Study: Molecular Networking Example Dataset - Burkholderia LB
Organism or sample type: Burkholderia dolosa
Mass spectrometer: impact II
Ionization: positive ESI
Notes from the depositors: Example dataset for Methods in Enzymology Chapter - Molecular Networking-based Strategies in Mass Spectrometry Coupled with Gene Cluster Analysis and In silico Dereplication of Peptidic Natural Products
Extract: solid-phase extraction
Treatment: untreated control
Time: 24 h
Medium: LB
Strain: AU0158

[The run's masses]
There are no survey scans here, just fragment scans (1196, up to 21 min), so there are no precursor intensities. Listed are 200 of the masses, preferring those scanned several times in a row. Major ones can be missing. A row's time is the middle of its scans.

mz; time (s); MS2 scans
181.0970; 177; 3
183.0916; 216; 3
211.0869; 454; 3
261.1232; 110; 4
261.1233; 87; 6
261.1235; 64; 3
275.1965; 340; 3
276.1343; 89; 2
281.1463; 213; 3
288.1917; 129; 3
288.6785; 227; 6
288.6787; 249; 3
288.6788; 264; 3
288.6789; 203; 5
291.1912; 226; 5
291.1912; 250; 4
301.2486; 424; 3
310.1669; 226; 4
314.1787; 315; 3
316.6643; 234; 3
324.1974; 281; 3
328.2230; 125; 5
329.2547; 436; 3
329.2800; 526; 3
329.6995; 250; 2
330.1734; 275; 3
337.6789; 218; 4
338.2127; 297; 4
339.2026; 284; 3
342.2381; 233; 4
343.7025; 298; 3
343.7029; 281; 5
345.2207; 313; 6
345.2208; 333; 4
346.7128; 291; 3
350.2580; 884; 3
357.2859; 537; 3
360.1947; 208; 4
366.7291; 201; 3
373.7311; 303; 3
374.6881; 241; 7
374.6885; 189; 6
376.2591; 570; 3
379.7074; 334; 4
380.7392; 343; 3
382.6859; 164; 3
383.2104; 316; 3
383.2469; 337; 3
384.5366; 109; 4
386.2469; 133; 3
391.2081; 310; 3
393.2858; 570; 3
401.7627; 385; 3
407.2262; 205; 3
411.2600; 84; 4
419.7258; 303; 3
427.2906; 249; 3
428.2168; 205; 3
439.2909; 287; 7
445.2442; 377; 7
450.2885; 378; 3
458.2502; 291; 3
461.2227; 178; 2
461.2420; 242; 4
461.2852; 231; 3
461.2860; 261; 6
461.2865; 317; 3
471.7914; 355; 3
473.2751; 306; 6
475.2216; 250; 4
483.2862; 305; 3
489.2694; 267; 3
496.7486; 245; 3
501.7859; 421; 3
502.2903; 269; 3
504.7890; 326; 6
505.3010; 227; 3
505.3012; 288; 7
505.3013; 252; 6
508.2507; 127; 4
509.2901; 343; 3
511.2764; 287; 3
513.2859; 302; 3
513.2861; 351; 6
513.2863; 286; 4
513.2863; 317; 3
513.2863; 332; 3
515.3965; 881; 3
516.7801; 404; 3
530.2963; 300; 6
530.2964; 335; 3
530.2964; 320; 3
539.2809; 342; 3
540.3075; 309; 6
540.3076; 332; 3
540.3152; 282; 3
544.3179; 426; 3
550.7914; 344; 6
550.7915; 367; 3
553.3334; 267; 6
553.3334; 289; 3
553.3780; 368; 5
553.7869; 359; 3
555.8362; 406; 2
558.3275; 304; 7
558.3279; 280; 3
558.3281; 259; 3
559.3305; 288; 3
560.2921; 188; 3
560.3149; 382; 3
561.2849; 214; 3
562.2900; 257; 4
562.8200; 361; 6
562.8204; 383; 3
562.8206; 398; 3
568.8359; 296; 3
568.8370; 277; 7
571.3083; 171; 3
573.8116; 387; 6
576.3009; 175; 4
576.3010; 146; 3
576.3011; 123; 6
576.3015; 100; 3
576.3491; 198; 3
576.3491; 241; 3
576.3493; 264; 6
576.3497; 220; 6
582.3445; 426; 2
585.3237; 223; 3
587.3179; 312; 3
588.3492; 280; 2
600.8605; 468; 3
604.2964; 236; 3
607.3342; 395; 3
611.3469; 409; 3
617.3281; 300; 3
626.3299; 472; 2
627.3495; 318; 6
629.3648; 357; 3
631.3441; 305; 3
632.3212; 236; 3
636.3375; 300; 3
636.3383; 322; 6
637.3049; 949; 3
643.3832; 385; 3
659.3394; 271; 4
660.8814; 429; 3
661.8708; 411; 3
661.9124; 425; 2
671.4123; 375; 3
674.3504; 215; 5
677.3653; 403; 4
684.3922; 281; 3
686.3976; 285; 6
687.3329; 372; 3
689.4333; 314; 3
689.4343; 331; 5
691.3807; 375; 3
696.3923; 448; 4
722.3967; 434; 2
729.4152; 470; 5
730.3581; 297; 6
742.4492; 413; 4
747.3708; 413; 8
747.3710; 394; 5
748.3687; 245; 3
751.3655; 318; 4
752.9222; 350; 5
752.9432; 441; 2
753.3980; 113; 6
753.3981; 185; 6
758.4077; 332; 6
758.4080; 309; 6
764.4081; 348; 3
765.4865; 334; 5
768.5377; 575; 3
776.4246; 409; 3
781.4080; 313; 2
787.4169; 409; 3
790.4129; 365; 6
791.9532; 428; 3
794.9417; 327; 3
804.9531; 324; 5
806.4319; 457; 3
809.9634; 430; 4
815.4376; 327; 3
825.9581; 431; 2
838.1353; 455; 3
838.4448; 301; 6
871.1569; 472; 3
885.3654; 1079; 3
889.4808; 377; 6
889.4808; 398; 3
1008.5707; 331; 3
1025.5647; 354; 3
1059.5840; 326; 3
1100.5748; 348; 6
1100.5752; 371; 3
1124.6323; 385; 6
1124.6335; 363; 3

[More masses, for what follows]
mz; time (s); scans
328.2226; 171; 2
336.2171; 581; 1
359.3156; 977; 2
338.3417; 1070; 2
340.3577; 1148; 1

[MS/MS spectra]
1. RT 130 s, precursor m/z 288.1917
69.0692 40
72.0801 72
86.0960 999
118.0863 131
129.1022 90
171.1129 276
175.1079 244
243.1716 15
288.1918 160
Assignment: Tentatively Ile-Gly-Val, CCC(C)C(N)C(=O)NCC(=O)NC(C(=O)O)C(C)C or a related isomer (C13H25N3O4, [M+H]+). Class: Polypeptides.
Assigned peaks:
288.1918: precursor
175.1079: C7H15N2O3+
171.1129: C8H15N2O2+
129.1022: C6H13N2O+
118.0863: C5H12NO2+
86.0960: C5H12N+
72.0801: C4H10N+

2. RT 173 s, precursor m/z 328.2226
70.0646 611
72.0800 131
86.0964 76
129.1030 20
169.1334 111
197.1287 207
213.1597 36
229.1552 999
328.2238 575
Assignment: Tentatively Diprotin B, CC(C)CC(NC(=O)C1CCCN1C(=O)C(N)C(C)C)C(=O)O or a related isomer (C16H29N3O4, [M+H]+). Class: Carboxylic acids and derivatives.
Structure candidates for C16H29N3O4 [M+H]+, most likely first:
Diprotin B, CC(C)CC(NC(=O)C1CCCN1C(=O)C(N)C(C)C)C(=O)O (0.30)
CCC(C)C(NC(=O)C1CCCN1C(=O)C(N)C(C)C)C(=O)O (0.11)
not listed (0.59)
Assigned peaks:
328.2238: precursor
229.1552: C11H21N2O3+ (C5H9NO lost)
197.1287: C10H17N2O2+
169.1334: C9H17N2O+
86.0964: C5H12N+
72.0800: C4H10N+
70.0646: C4H8N+

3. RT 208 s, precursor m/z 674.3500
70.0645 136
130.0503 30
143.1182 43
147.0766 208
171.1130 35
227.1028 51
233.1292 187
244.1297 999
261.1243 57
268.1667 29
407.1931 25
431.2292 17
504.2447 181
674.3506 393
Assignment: Tentatively CC(N)C(=O)NC(C(=O)N1CCCC1C(=O)NC(Cc1ccc(O)cc1)C(=O)N1CCCC1C(=O)NC(CCC(N)=O)C(=O)O)C(C)C or a related isomer (C32H47N7O9, [M+H]+).
Assigned peaks:
674.3506: precursor
504.2447: C24H34N5O7+
233.1292: C13H17N2O2+
227.1028: C10H15N2O4+
147.0766: C5H11N2O3+
143.1182: C7H15N2O+
70.0645: C4H8N+

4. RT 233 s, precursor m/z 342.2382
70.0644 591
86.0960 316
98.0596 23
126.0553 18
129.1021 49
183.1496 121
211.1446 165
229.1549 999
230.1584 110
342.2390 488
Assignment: Level 2: diprotin A | C17H31N3O4 | [M+H]+ | CCC(C)C(N)C(=O)N1CCCC1C(=O)NC(C(=O)O)C(C)CC A positional isomer or stereoisomer could give the same spectrum.
Assigned peaks:
342.2390: precursor
229.1549: C11H21N2O3+
211.1446: C11H19N2O2+
183.1496: C10H19N2O+
129.1021: C6H13N2O+
126.0553: C6H8NO2+
98.0596: C5H8NO+
86.0960: C5H12N+
70.0644: C4H8N+

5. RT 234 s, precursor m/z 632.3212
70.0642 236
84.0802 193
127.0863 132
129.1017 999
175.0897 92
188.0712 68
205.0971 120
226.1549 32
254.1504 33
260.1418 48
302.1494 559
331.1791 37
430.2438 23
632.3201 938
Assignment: Likely CSCCC(NC(=O)C(C)N)C(=O)NC(CCCCN)C(=O)N1CCCC1C(=O)NC(Cc1c[nH]c2ccccc12)C(=O)O or a close isomer (C30H45N7O6S, [M+H]+).
Assigned peaks:
632.3201: precursor
260.1418: C11H22N3O2S+
205.0971: C11H13N2O2+
175.0897: C7H15N2OS+
129.1017: C6H13N2O+
127.0863: C6H11N2O+
84.0802: C5H10N+
70.0642: C4H8N+

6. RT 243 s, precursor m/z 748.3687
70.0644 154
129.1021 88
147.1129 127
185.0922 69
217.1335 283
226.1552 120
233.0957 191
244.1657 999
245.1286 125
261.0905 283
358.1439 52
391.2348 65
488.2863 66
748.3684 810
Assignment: Likely CSCCC(NC(=O)C(N)CCC(=O)O)C(=O)N1CCCC1C(=O)NC(Cc1ccccc1)C(=O)N1CCCC1C(=O)NC(CCCCN)C(=O)O or a close isomer (C35H53N7O9S, [M+H]+).
Assigned peaks:
391.2348: C20H31N4O4+
245.1286: C14H17N2O2+
244.1657: C11H22N3O3+
226.1552: C11H20N3O2+
217.1335: C13H17N2O+
185.0922: C8H13N2O3+
147.1129: C6H15N2O2+
129.1021: C6H13N2O+
70.0644: C4H8N+

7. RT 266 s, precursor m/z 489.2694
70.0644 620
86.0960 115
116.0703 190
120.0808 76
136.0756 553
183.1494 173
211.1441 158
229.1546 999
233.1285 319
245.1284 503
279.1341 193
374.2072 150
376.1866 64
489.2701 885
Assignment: Tentatively CC(C)CC(N)C(=O)N1CCCC1C(=O)NC(Cc1ccc(O)cc1)C(=O)N1CCCC1C(=O)O or a related isomer (C25H36N4O6, [M+H]+). Class: Polypeptides.
Structure candidates for C25H36N4O6 [M+H]+, most likely first:
CC(C)CC(N)C(=O)N1CCCC1C(=O)NC(Cc1ccc(O)cc1)C(=O)N1CCCC1C(=O)O (0.11)
not listed (0.89)
Assigned peaks:
489.2701: precursor
376.1866: C19H26N3O5+
374.2072: C20H28N3O4+
279.1341: C14H19N2O4+
245.1284: C14H17N2O2+
233.1285: C13H17N2O2+
229.1546: C11H21N2O3+
211.1441: C11H19N2O2+
183.1494: C10H19N2O+
136.0756: C8H10NO+
120.0808: C8H10N+
116.0703: C5H10NO2+
86.0960: C5H12N+
70.0644: C4H8N+

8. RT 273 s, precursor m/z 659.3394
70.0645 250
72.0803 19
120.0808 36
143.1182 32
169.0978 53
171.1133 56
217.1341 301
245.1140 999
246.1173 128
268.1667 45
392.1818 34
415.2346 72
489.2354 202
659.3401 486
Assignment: Likely CC(NC(=O)C(N)C(C)C)C(=O)N1CCCC1C(=O)NC(Cc1ccccc1)C(=O)N1CCCC1C(=O)NC(CCC(=O)O)C(=O)O or a close isomer (C32H46N6O9, [M+H]+).
Assigned peaks:
659.3401: precursor
415.2346: C22H31N4O4+
217.1341: C13H17N2O+
171.1133: C8H15N2O2+
169.0978: C8H13N2O2+
70.0645: C4H8N+

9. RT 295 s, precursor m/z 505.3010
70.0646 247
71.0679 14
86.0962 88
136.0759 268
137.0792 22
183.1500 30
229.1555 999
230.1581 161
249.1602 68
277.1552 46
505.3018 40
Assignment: Tentatively CCC(C)C(NC(=O)C1CCCN1C(=O)C(NC(=O)C(N)Cc1ccc(O)cc1)C(C)CC)C(=O)O or a related isomer (C26H40N4O6, [M+H]+).
Assigned peaks:
505.3018: precursor
277.1552: C15H21N2O3+
249.1602: C14H21N2O2+
229.1555: C11H21N2O3+
136.0759: C8H10NO+
86.0962: C5H12N+
70.0646: C4H8N+

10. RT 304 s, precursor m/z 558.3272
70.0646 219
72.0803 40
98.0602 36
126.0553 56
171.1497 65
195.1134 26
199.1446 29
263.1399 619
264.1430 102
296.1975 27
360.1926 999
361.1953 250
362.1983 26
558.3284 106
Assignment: Likely CC(C)C(N)C(=O)NC(C(=O)N1CCCC1C(=O)N1CCCC1C(=O)NC(Cc1ccccc1)C(=O)O)C(C)C or a close isomer (C29H43N5O6, [M+H]+). Class: Polypeptides.
Assigned peaks:
558.3284: precursor
360.1926: C19H26N3O4+
263.1399: C14H19N2O3+
171.1497: C9H19N2O+
126.0553: C6H8NO2+
72.0803: C4H10N+
70.0646: C4H8N+

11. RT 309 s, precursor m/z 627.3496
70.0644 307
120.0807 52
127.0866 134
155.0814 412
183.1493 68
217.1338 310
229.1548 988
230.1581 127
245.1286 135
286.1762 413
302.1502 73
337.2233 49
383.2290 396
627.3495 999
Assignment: Likely Isoleucine, L-prolyl-phenylalanyl-prolylglycyl-prolyl-, CCC(C)C(NC(=O)C1CCCN1C(=O)CNC(=O)C1CCCN1C(=O)C(Cc1ccccc1)NC(=O)C1CCCN1)C(=O)O or a close isomer (C32H46N6O7, [M+H]+).
Assigned peaks:
627.3495: precursor
383.2290: C18H31N4O5+
337.2233: C17H29N4O3+
302.1502: C16H20N3O3+
286.1762: C13H24N3O4+
245.1286: C14H17N2O2+
229.1548: C11H21N2O3+
217.1338: C13H17N2O+
183.1493: C10H19N2O+
155.0814: C7H11N2O2+
127.0866: C6H11N2O+
120.0807: C8H10N+
70.0644: C4H8N+

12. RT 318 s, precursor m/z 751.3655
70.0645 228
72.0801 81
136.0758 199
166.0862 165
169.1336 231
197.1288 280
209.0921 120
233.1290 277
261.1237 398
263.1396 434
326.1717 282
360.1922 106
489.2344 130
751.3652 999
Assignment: Likely CC(C)C(NC(=O)C1CCCN1C(=O)C(N)Cc1ccc(O)cc1)C(=O)NC(CCC(=O)O)C(=O)N1CCCC1C(=O)NC(Cc1ccccc1)C(=O)O or a close isomer (C38H50N6O10, [M+H]+).
Assigned peaks:
751.3652: precursor
489.2344: C24H33N4O7+
360.1922: C19H26N3O4+
326.1717: C15H24N3O5+
263.1396: C14H19N2O3+
261.1237: C14H17N2O3+
233.1290: C13H17N2O2+
209.0921: C10H13N2O3+
197.1288: C10H17N2O2+
169.1336: C9H17N2O+
166.0862: C9H12NO2+
136.0758: C8H10NO+
72.0801: C4H10N+
70.0645: C4H8N+

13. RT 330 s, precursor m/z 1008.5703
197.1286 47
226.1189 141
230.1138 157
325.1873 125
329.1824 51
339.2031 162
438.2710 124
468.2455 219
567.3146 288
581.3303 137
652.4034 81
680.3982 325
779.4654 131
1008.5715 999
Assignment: Tentatively CCC(C)C(NC(=O)C(CCC(=O)O)NC(=O)C(CC(C)C)NC(=O)C(CCC(N)=O)NC(=O)C1CCCN1C(=O)C(N)C(C)C)C(=O)NC(C(=O)N1CCCC1C(=O)NC(CC(N)=O)C(=O)O)C(C)C or a related isomer (C46H77N11O14, [M+H]+).
Structure candidates for C46H77N11O14 [M+H]+, most likely first:
CCC(C)C(NC(=O)C(CCC(=O)O)NC(=O)C(CC(C)C)NC(=O)C(CCC(N)=O)NC(=O)C1CCCN1C(=O)C(N)C(C)C)C(=O)NC(C(=O)N1CCCC1C(=O)NC(CC(N)=O)C(=O)O)C(C)C (0.26)
not listed (0.74)
Assigned peaks:
1008.5715: precursor
230.1138: C9H16N3O4+
226.1189: C10H16N3O3+
197.1286: C10H17N2O2+

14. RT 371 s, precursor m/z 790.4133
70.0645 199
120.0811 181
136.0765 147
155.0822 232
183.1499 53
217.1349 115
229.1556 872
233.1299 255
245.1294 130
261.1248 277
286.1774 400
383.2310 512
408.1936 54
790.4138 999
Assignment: Likely CCC(C)C(NC(=O)C1CCCN1C(=O)CNC(=O)C1CCCN1C(=O)C(Cc1ccccc1)NC(=O)C1CCCN1C(=O)C(N)Cc1ccc(O)cc1)C(=O)O or a close isomer (C41H55N7O9, [M+H]+).
Assigned peaks:
790.4138: precursor
408.1936: C24H22N7+
286.1774: C14H20N7+
245.1294: C14H17N2O2+
229.1556: C11H21N2O3+
183.1499: C10H19N2O+
155.0822: C7H11N2O2+
136.0765: C8H10NO+
120.0811: C8H10N+
70.0645: C4H8N+

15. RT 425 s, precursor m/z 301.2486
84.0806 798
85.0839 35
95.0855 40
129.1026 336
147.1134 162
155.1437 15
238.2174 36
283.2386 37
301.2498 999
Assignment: Tentatively Lys-C10:0, CCCCCCCCCC(=O)NC(CCCCN)C(=O)O (C16H32N2O3, [M+H]+).
Structure candidates for C16H32N2O3 [M+H]+, most likely first:
Lys-C10:0, CCCCCCCCCC(=O)NC(CCCCN)C(=O)O (0.64)
not listed (0.36)
Assigned peaks:
301.2498: precursor
283.2386: C16H31N2O2+ (H2O lost)
238.2174: C15H28NO+ (CH5NO2 lost)
147.1134: C6H15N2O2+
129.1026: C6H13N2O+
95.0855: C7H11+
84.0806: C5H10N+

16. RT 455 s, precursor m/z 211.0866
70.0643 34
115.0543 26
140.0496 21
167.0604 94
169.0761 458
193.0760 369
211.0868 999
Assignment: Best structure, with high confidence: 1-acetyl beta carboline, CC(=O)c1nccc2c1[nH]c1ccccc12 (C13H10N2O, [M+H]+).
Structure candidates for C13H10N2O [M+H]+, most likely first:
1-acetyl beta carboline, CC(=O)c1nccc2c1[nH]c1ccccc12 (0.92)
not listed (0.08)
Assigned peaks:
211.0868: precursor
193.0760: C13H9N2+ (H2O lost)
169.0761: C11H9N2+ (C2H2O lost)
167.0604: C11H7N2+ (C2H4O lost)
140.0496: C10H6N+ (C3H5NO lost)
115.0543: C9H7+ (C4H4N2O lost)

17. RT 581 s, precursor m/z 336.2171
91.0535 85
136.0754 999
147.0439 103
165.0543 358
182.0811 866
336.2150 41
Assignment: Neutral formula C19H29NO4 ([M+H]+); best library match C10:0 N-Acyl Tyrosine, SMILES CCCCCCCCCC(=O)NC(Cc1ccc(O)cc1)C(=O)O.
Assigned peaks:
336.2150: precursor
182.0811: C9H12NO3+
165.0543: C9H9O3+
147.0439: C9H7O2+
136.0754: C8H10NO+ tyrosine immonium
91.0535: C7H7+ benzyl/tropylium

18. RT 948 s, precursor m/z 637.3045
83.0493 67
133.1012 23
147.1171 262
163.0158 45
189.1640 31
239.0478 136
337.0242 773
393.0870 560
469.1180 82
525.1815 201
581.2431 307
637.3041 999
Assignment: Tentatively CC(C)(C)c1ccc(OP2(=O)OCC3(CO2)COP(=O)(Oc2ccc(C(C)(C)C)cc2C(C)(C)C)OC3)c(C(C)(C)C)c1 (C33H50O8P2, [M+H]+).
Structure candidates for C33H50O8P2 [M+H]+, most likely first:
CC(C)(C)c1ccc(OP2(=O)OCC3(CO2)COP(=O)(Oc2ccc(C(C)(C)C)cc2C(C)(C)C)OC3)c(C(C)(C)C)c1 (0.64)
not listed (0.36)
Assigned peaks:
637.3041: precursor
581.2431: C29H43O8P2+ (C4H8 lost)
525.1815: C25H35O8P2+
469.1180: C21H27O8P2+
393.0870: C15H23O8P2+
337.0242: C11H15O8P2+
189.1640: C14H21+
163.0158: C5H8O4P+
147.1171: C11H15+
83.0493: C5H7O+

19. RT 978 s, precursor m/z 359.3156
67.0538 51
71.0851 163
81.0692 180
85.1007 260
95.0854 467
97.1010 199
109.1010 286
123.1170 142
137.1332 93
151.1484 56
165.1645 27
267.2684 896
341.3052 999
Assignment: C21H42O4, [M+H]+: MG 18:0 or an isomer (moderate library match).
Assigned peaks:
341.3052: C21H41O3+ (H2O lost)
267.2684: C18H35O+ (C3H8O3 lost)
165.1645: C12H21+
151.1484: C11H19+
137.1332: C10H17+
123.1170: C9H15+
109.1010: C8H13+
97.1010: C7H13+
95.0854: C7H11+
85.1007: C6H13+
81.0692: C6H9+
71.0851: C5H11+
67.0538: C5H7+

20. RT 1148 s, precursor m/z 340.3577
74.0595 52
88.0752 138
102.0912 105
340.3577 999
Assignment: Tentatively Docosanamide, CCCCCCCCCCCCCCCCCCCCCC(N)=O or a related isomer (C22H45NO, [M+H]+). Class: Fatty Acyls.
Assigned peaks:
340.3577: precursor
102.0912: C5H12NO+
88.0752: C4H10NO+
74.0595: C3H8NO+

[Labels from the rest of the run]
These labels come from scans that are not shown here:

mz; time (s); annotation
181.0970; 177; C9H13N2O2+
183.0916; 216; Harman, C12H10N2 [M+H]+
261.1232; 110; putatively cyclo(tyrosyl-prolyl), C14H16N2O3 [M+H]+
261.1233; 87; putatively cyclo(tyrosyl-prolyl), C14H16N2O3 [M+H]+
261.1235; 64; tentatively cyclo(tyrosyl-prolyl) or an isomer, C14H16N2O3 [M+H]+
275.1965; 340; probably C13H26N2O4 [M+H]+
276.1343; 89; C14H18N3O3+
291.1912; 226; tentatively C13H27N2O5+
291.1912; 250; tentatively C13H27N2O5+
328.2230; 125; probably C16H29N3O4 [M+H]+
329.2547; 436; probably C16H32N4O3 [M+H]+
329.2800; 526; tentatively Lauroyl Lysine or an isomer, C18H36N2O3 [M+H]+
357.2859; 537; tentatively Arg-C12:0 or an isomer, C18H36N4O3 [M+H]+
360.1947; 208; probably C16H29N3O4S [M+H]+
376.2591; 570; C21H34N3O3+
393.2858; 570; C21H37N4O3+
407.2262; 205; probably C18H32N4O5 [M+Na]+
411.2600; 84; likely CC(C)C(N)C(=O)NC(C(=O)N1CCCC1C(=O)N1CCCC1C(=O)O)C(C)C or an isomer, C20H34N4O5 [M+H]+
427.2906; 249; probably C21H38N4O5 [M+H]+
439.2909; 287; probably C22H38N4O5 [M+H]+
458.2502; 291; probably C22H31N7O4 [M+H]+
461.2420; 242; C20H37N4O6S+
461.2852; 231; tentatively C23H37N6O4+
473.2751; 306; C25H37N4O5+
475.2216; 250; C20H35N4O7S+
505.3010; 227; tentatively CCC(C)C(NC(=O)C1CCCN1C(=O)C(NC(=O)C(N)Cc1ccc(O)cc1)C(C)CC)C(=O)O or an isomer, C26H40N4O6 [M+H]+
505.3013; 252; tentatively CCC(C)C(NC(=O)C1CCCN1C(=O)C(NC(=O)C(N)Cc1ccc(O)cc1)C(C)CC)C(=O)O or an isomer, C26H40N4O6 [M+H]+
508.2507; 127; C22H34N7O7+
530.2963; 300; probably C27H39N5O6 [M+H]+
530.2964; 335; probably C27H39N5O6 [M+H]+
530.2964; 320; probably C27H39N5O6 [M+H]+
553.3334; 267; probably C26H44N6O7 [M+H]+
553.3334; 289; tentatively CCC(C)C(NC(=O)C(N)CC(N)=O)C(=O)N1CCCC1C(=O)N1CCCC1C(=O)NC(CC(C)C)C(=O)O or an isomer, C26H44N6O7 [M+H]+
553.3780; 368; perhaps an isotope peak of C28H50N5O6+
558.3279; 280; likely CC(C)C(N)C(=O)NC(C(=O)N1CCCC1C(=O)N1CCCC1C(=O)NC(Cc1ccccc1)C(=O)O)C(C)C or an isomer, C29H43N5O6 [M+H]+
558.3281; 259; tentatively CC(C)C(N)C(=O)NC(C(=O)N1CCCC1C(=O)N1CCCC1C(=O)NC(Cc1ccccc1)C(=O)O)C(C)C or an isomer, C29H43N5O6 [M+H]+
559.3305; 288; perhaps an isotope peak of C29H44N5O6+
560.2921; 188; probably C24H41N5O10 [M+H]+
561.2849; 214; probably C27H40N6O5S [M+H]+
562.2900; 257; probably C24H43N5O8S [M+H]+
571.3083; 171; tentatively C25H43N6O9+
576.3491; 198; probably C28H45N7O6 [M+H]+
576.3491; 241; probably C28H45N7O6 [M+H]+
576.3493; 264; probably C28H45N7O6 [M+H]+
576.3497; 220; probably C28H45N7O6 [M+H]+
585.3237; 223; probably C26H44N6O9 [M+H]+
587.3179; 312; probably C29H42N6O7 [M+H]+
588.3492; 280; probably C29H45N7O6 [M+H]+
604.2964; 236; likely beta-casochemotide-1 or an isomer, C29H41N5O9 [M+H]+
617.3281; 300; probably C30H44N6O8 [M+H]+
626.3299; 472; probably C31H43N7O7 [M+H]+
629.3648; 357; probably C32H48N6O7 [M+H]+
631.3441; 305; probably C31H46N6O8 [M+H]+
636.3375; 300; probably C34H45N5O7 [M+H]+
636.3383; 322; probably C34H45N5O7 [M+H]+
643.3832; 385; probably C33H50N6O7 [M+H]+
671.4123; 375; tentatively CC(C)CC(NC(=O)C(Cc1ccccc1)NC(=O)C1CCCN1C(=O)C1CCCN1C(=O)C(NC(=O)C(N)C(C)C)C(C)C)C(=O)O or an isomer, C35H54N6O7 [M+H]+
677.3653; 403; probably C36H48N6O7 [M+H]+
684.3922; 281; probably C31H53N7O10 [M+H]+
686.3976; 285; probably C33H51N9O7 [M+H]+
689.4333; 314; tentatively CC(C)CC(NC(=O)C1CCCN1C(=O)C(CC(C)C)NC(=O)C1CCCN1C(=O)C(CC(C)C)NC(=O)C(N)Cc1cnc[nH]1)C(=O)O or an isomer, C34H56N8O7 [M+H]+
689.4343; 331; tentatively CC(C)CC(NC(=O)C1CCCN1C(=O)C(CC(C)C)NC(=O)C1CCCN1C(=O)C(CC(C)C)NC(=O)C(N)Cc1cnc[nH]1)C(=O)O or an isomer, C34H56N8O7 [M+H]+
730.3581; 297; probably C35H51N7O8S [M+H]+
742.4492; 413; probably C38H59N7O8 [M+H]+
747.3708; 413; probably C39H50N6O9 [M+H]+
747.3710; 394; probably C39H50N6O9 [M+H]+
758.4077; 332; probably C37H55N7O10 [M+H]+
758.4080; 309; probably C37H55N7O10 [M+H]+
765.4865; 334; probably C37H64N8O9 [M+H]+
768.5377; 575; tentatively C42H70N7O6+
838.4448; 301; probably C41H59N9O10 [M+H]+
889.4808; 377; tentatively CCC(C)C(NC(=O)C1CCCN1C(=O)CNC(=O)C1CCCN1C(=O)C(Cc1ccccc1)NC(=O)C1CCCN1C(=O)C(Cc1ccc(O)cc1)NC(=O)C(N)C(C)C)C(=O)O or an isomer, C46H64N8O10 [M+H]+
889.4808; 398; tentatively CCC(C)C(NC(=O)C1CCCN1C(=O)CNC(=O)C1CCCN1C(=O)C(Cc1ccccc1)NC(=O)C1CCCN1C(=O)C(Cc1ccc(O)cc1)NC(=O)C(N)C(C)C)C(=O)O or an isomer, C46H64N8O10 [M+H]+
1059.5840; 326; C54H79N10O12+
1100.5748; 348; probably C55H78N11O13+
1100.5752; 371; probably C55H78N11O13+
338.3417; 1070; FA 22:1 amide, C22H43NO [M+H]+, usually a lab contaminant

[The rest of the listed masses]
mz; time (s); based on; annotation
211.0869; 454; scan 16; 1-acetyl beta carboline, C13H10N2O [M+H]+
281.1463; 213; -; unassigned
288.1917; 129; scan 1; tentatively Ile-Gly-Val or an isomer, C13H25N3O4 [M+H]+
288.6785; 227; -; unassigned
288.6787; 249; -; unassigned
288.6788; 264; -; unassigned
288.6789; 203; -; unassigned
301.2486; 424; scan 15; tentatively Lys-C10:0, C16H32N2O3 [M+H]+
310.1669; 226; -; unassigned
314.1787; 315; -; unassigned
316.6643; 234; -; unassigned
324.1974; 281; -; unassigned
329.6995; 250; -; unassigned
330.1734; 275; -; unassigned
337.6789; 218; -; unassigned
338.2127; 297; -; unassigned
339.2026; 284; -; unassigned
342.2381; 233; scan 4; putatively diprotin A or an isomer, C17H31N3O4 [M+H]+
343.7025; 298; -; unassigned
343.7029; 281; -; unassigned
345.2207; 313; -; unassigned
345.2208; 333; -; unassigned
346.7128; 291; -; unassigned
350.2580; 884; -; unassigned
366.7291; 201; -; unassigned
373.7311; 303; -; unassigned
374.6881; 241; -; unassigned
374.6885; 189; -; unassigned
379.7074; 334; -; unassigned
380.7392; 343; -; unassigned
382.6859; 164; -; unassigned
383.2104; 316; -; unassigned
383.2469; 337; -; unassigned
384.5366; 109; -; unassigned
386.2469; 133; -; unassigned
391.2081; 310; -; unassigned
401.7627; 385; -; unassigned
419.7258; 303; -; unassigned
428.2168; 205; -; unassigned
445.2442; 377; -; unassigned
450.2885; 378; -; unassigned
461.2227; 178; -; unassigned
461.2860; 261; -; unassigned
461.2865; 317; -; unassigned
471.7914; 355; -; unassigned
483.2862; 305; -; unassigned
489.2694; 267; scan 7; tentatively CC(C)CC(N)C(=O)N1CCCC1C(=O)NC(Cc1ccc(O)cc1)C(=O)N1CCCC1C(=O)O or an isomer, C25H36N4O6 [M+H]+
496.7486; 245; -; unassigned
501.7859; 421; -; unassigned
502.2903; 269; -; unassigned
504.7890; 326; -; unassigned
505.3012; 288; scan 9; tentatively CCC(C)C(NC(=O)C1CCCN1C(=O)C(NC(=O)C(N)Cc1ccc(O)cc1)C(C)CC)C(=O)O or an isomer, C26H40N4O6 [M+H]+
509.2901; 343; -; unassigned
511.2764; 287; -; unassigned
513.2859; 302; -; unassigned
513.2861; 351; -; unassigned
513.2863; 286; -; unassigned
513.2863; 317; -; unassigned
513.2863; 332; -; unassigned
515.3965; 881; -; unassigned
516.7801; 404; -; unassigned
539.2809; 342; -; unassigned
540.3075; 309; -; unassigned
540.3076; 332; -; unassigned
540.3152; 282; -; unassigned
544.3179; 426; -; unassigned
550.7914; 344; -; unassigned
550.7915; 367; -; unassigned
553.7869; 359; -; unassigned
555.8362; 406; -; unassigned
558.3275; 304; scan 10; likely CC(C)C(N)C(=O)NC(C(=O)N1CCCC1C(=O)N1CCCC1C(=O)NC(Cc1ccccc1)C(=O)O)C(C)C or an isomer, C29H43N5O6 [M+H]+
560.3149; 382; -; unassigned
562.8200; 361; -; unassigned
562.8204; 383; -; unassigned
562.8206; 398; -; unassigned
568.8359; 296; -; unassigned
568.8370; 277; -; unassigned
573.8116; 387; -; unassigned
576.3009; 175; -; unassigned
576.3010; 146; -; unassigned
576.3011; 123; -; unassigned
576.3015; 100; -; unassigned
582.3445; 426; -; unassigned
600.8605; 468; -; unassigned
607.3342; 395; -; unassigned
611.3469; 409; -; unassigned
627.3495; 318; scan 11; likely Isoleucine, L-prolyl-phenylalanyl-prolylglycyl-prolyl- or an isomer, C32H46N6O7 [M+H]+
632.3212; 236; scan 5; likely CSCCC(NC(=O)C(C)N)C(=O)NC(CCCCN)C(=O)N1CCCC1C(=O)NC(Cc1c[nH]c2ccccc12)C(=O)O or an isomer, C30H45N7O6S [M+H]+
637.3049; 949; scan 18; tentatively CC(C)(C)c1ccc(OP2(=O)OCC3(CO2)COP(=O)(Oc2ccc(C(C)(C)C)cc2C(C)(C)C)OC3)c(C(C)(C)C)c1, C33H50O8P2 [M+H]+, usually a lab contaminant
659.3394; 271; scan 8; likely CC(NC(=O)C(N)C(C)C)C(=O)N1CCCC1C(=O)NC(Cc1ccccc1)C(=O)N1CCCC1C(=O)NC(CCC(=O)O)C(=O)O or an isomer, C32H46N6O9 [M+H]+
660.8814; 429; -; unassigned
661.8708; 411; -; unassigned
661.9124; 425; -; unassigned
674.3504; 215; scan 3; tentatively CC(N)C(=O)NC(C(=O)N1CCCC1C(=O)NC(Cc1ccc(O)cc1)C(=O)N1CCCC1C(=O)NC(CCC(N)=O)C(=O)O)C(C)C or an isomer, C32H47N7O9 [M+H]+
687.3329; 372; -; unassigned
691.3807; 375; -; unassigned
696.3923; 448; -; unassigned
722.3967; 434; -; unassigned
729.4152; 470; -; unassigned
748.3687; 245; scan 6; likely CSCCC(NC(=O)C(N)CCC(=O)O)C(=O)N1CCCC1C(=O)NC(Cc1ccccc1)C(=O)N1CCCC1C(=O)NC(CCCCN)C(=O)O or an isomer, C35H53N7O9S [M+H]+
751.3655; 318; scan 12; likely CC(C)C(NC(=O)C1CCCN1C(=O)C(N)Cc1ccc(O)cc1)C(=O)NC(CCC(=O)O)C(=O)N1CCCC1C(=O)NC(Cc1ccccc1)C(=O)O or an isomer, C38H50N6O10 [M+H]+
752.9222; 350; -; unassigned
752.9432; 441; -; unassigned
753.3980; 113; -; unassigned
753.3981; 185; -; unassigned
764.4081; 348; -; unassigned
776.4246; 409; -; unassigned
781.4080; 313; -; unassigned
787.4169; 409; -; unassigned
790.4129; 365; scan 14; likely CCC(C)C(NC(=O)C1CCCN1C(=O)CNC(=O)C1CCCN1C(=O)C(Cc1ccccc1)NC(=O)C1CCCN1C(=O)C(N)Cc1ccc(O)cc1)C(=O)O or an isomer, C41H55N7O9 [M+H]+
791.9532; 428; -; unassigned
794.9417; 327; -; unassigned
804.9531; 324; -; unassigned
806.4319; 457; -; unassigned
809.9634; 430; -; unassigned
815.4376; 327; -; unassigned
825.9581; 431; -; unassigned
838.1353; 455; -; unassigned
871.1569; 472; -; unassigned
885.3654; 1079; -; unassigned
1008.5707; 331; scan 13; tentatively CCC(C)C(NC(=O)C(CCC(=O)O)NC(=O)C(CC(C)C)NC(=O)C(CCC(N)=O)NC(=O)C1CCCN1C(=O)C(N)C(C)C)C(=O)NC(C(=O)N1CCCC1C(=O)NC(CC(N)=O)C(=O)O)C(C)C or an isomer, C46H77N11O14 [M+H]+
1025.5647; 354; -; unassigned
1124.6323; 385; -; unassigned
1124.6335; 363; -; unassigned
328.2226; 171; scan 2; tentatively Diprotin B or an isomer, C16H29N3O4 [M+H]+
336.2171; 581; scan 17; putatively C10:0 N-Acyl Tyrosine, C19H29NO4 [M+H]+
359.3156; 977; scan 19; tentatively MG 18:0 or an isomer, C21H42O4 [M+H]+
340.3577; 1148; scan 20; tentatively Docosanamide or an isomer, C22H45NO [M+H]+, usually a lab contaminant

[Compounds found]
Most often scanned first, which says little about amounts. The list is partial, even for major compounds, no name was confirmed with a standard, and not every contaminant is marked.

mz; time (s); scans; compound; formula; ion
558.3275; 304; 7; likely CC(C)C(N)C(=O)NC(C(=O)N1CCCC1C(=O)N1CCCC1C(=O)NC(Cc1ccccc1)C(=O)O)C(C)C or an isomer; C29H43N5O6; [M+H]+
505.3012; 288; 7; tentatively CCC(C)C(NC(=O)C1CCCN1C(=O)C(NC(=O)C(N)Cc1ccc(O)cc1)C(C)CC)C(=O)O or an isomer; C26H40N4O6; [M+H]+
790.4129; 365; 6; likely CCC(C)C(NC(=O)C1CCCN1C(=O)CNC(=O)C1CCCN1C(=O)C(Cc1ccccc1)NC(=O)C1CCCN1C(=O)C(N)Cc1ccc(O)cc1)C(=O)O or an isomer; C41H55N7O9; [M+H]+
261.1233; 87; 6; putatively cyclo(tyrosyl-prolyl); C14H16N2O3; [M+H]+
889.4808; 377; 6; tentatively CCC(C)C(NC(=O)C1CCCN1C(=O)CNC(=O)C1CCCN1C(=O)C(Cc1ccccc1)NC(=O)C1CCCN1C(=O)C(Cc1ccc(O)cc1)NC(=O)C(N)C(C)C)C(=O)O or an isomer; C46H64N8O10; [M+H]+
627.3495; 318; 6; likely Isoleucine, L-prolyl-phenylalanyl-prolylglycyl-prolyl- or an isomer; C32H46N6O7; [M+H]+
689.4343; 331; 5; tentatively CC(C)CC(NC(=O)C1CCCN1C(=O)C(CC(C)C)NC(=O)C1CCCN1C(=O)C(CC(C)C)NC(=O)C(N)Cc1cnc[nH]1)C(=O)O or an isomer; C34H56N8O7; [M+H]+
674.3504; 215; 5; tentatively CC(N)C(=O)NC(C(=O)N1CCCC1C(=O)NC(Cc1ccc(O)cc1)C(=O)N1CCCC1C(=O)NC(CCC(N)=O)C(=O)O)C(C)C or an isomer; C32H47N7O9; [M+H]+
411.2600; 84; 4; likely CC(C)C(N)C(=O)NC(C(=O)N1CCCC1C(=O)N1CCCC1C(=O)O)C(C)C or an isomer; C20H34N4O5; [M+H]+
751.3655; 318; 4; likely CC(C)C(NC(=O)C1CCCN1C(=O)C(N)Cc1ccc(O)cc1)C(=O)NC(CCC(=O)O)C(=O)N1CCCC1C(=O)NC(Cc1ccccc1)C(=O)O or an isomer; C38H50N6O10; [M+H]+
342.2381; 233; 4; putatively diprotin A or an isomer; C17H31N3O4; [M+H]+
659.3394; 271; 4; likely CC(NC(=O)C(N)C(C)C)C(=O)N1CCCC1C(=O)NC(Cc1ccccc1)C(=O)N1CCCC1C(=O)NC(CCC(=O)O)C(=O)O or an isomer; C32H46N6O9; [M+H]+
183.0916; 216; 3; Harman; C12H10N2; [M+H]+
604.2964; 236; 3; likely beta-casochemotide-1 or an isomer; C29H41N5O9; [M+H]+
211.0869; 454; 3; 1-acetyl beta carboline; C13H10N2O; [M+H]+
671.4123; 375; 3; tentatively CC(C)CC(NC(=O)C(Cc1ccccc1)NC(=O)C1CCCN1C(=O)C1CCCN1C(=O)C(NC(=O)C(N)C(C)C)C(C)C)C(=O)O or an isomer; C35H54N6O7; [M+H]+
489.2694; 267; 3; tentatively CC(C)CC(N)C(=O)N1CCCC1C(=O)NC(Cc1ccc(O)cc1)C(=O)N1CCCC1C(=O)O or an isomer; C25H36N4O6; [M+H]+
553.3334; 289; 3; tentatively CCC(C)C(NC(=O)C(N)CC(N)=O)C(=O)N1CCCC1C(=O)N1CCCC1C(=O)NC(CC(C)C)C(=O)O or an isomer; C26H44N6O7; [M+H]+
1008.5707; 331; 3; tentatively CCC(C)C(NC(=O)C(CCC(=O)O)NC(=O)C(CC(C)C)NC(=O)C(CCC(N)=O)NC(=O)C1CCCN1C(=O)C(N)C(C)C)C(=O)NC(C(=O)N1CCCC1C(=O)NC(CC(N)=O)C(=O)O)C(C)C or an isomer; C46H77N11O14; [M+H]+
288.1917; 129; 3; tentatively Ile-Gly-Val or an isomer; C13H25N3O4; [M+H]+
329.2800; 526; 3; tentatively Lauroyl Lysine or an isomer; C18H36N2O3; [M+H]+
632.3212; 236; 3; likely CSCCC(NC(=O)C(C)N)C(=O)NC(CCCCN)C(=O)N1CCCC1C(=O)NC(Cc1c[nH]c2ccccc12)C(=O)O or an isomer; C30H45N7O6S; [M+H]+
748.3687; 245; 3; likely CSCCC(NC(=O)C(N)CCC(=O)O)C(=O)N1CCCC1C(=O)NC(Cc1ccccc1)C(=O)N1CCCC1C(=O)NC(CCCCN)C(=O)O or an isomer; C35H53N7O9S; [M+H]+
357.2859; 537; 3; tentatively Arg-C12:0 or an isomer; C18H36N4O3; [M+H]+
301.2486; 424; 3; tentatively Lys-C10:0; C16H32N2O3; [M+H]+
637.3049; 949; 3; tentatively CC(C)(C)c1ccc(OP2(=O)OCC3(CO2)COP(=O)(Oc2ccc(C(C)(C)C)cc2C(C)(C)C)OC3)c(C(C)(C)C)c1, usually a lab contaminant; C33H50O8P2; [M+H]+
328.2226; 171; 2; tentatively Diprotin B or an isomer; C16H29N3O4; [M+H]+
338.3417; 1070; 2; FA 22:1 amide, usually a lab contaminant; C22H43NO; [M+H]+
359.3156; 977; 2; tentatively MG 18:0 or an isomer; C21H42O4; [M+H]+
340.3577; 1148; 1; tentatively Docosanamide or an isomer, usually a lab contaminant; C22H45NO; [M+H]+
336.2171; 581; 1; putatively C10:0 N-Acyl Tyrosine; C19H29NO4; [M+H]+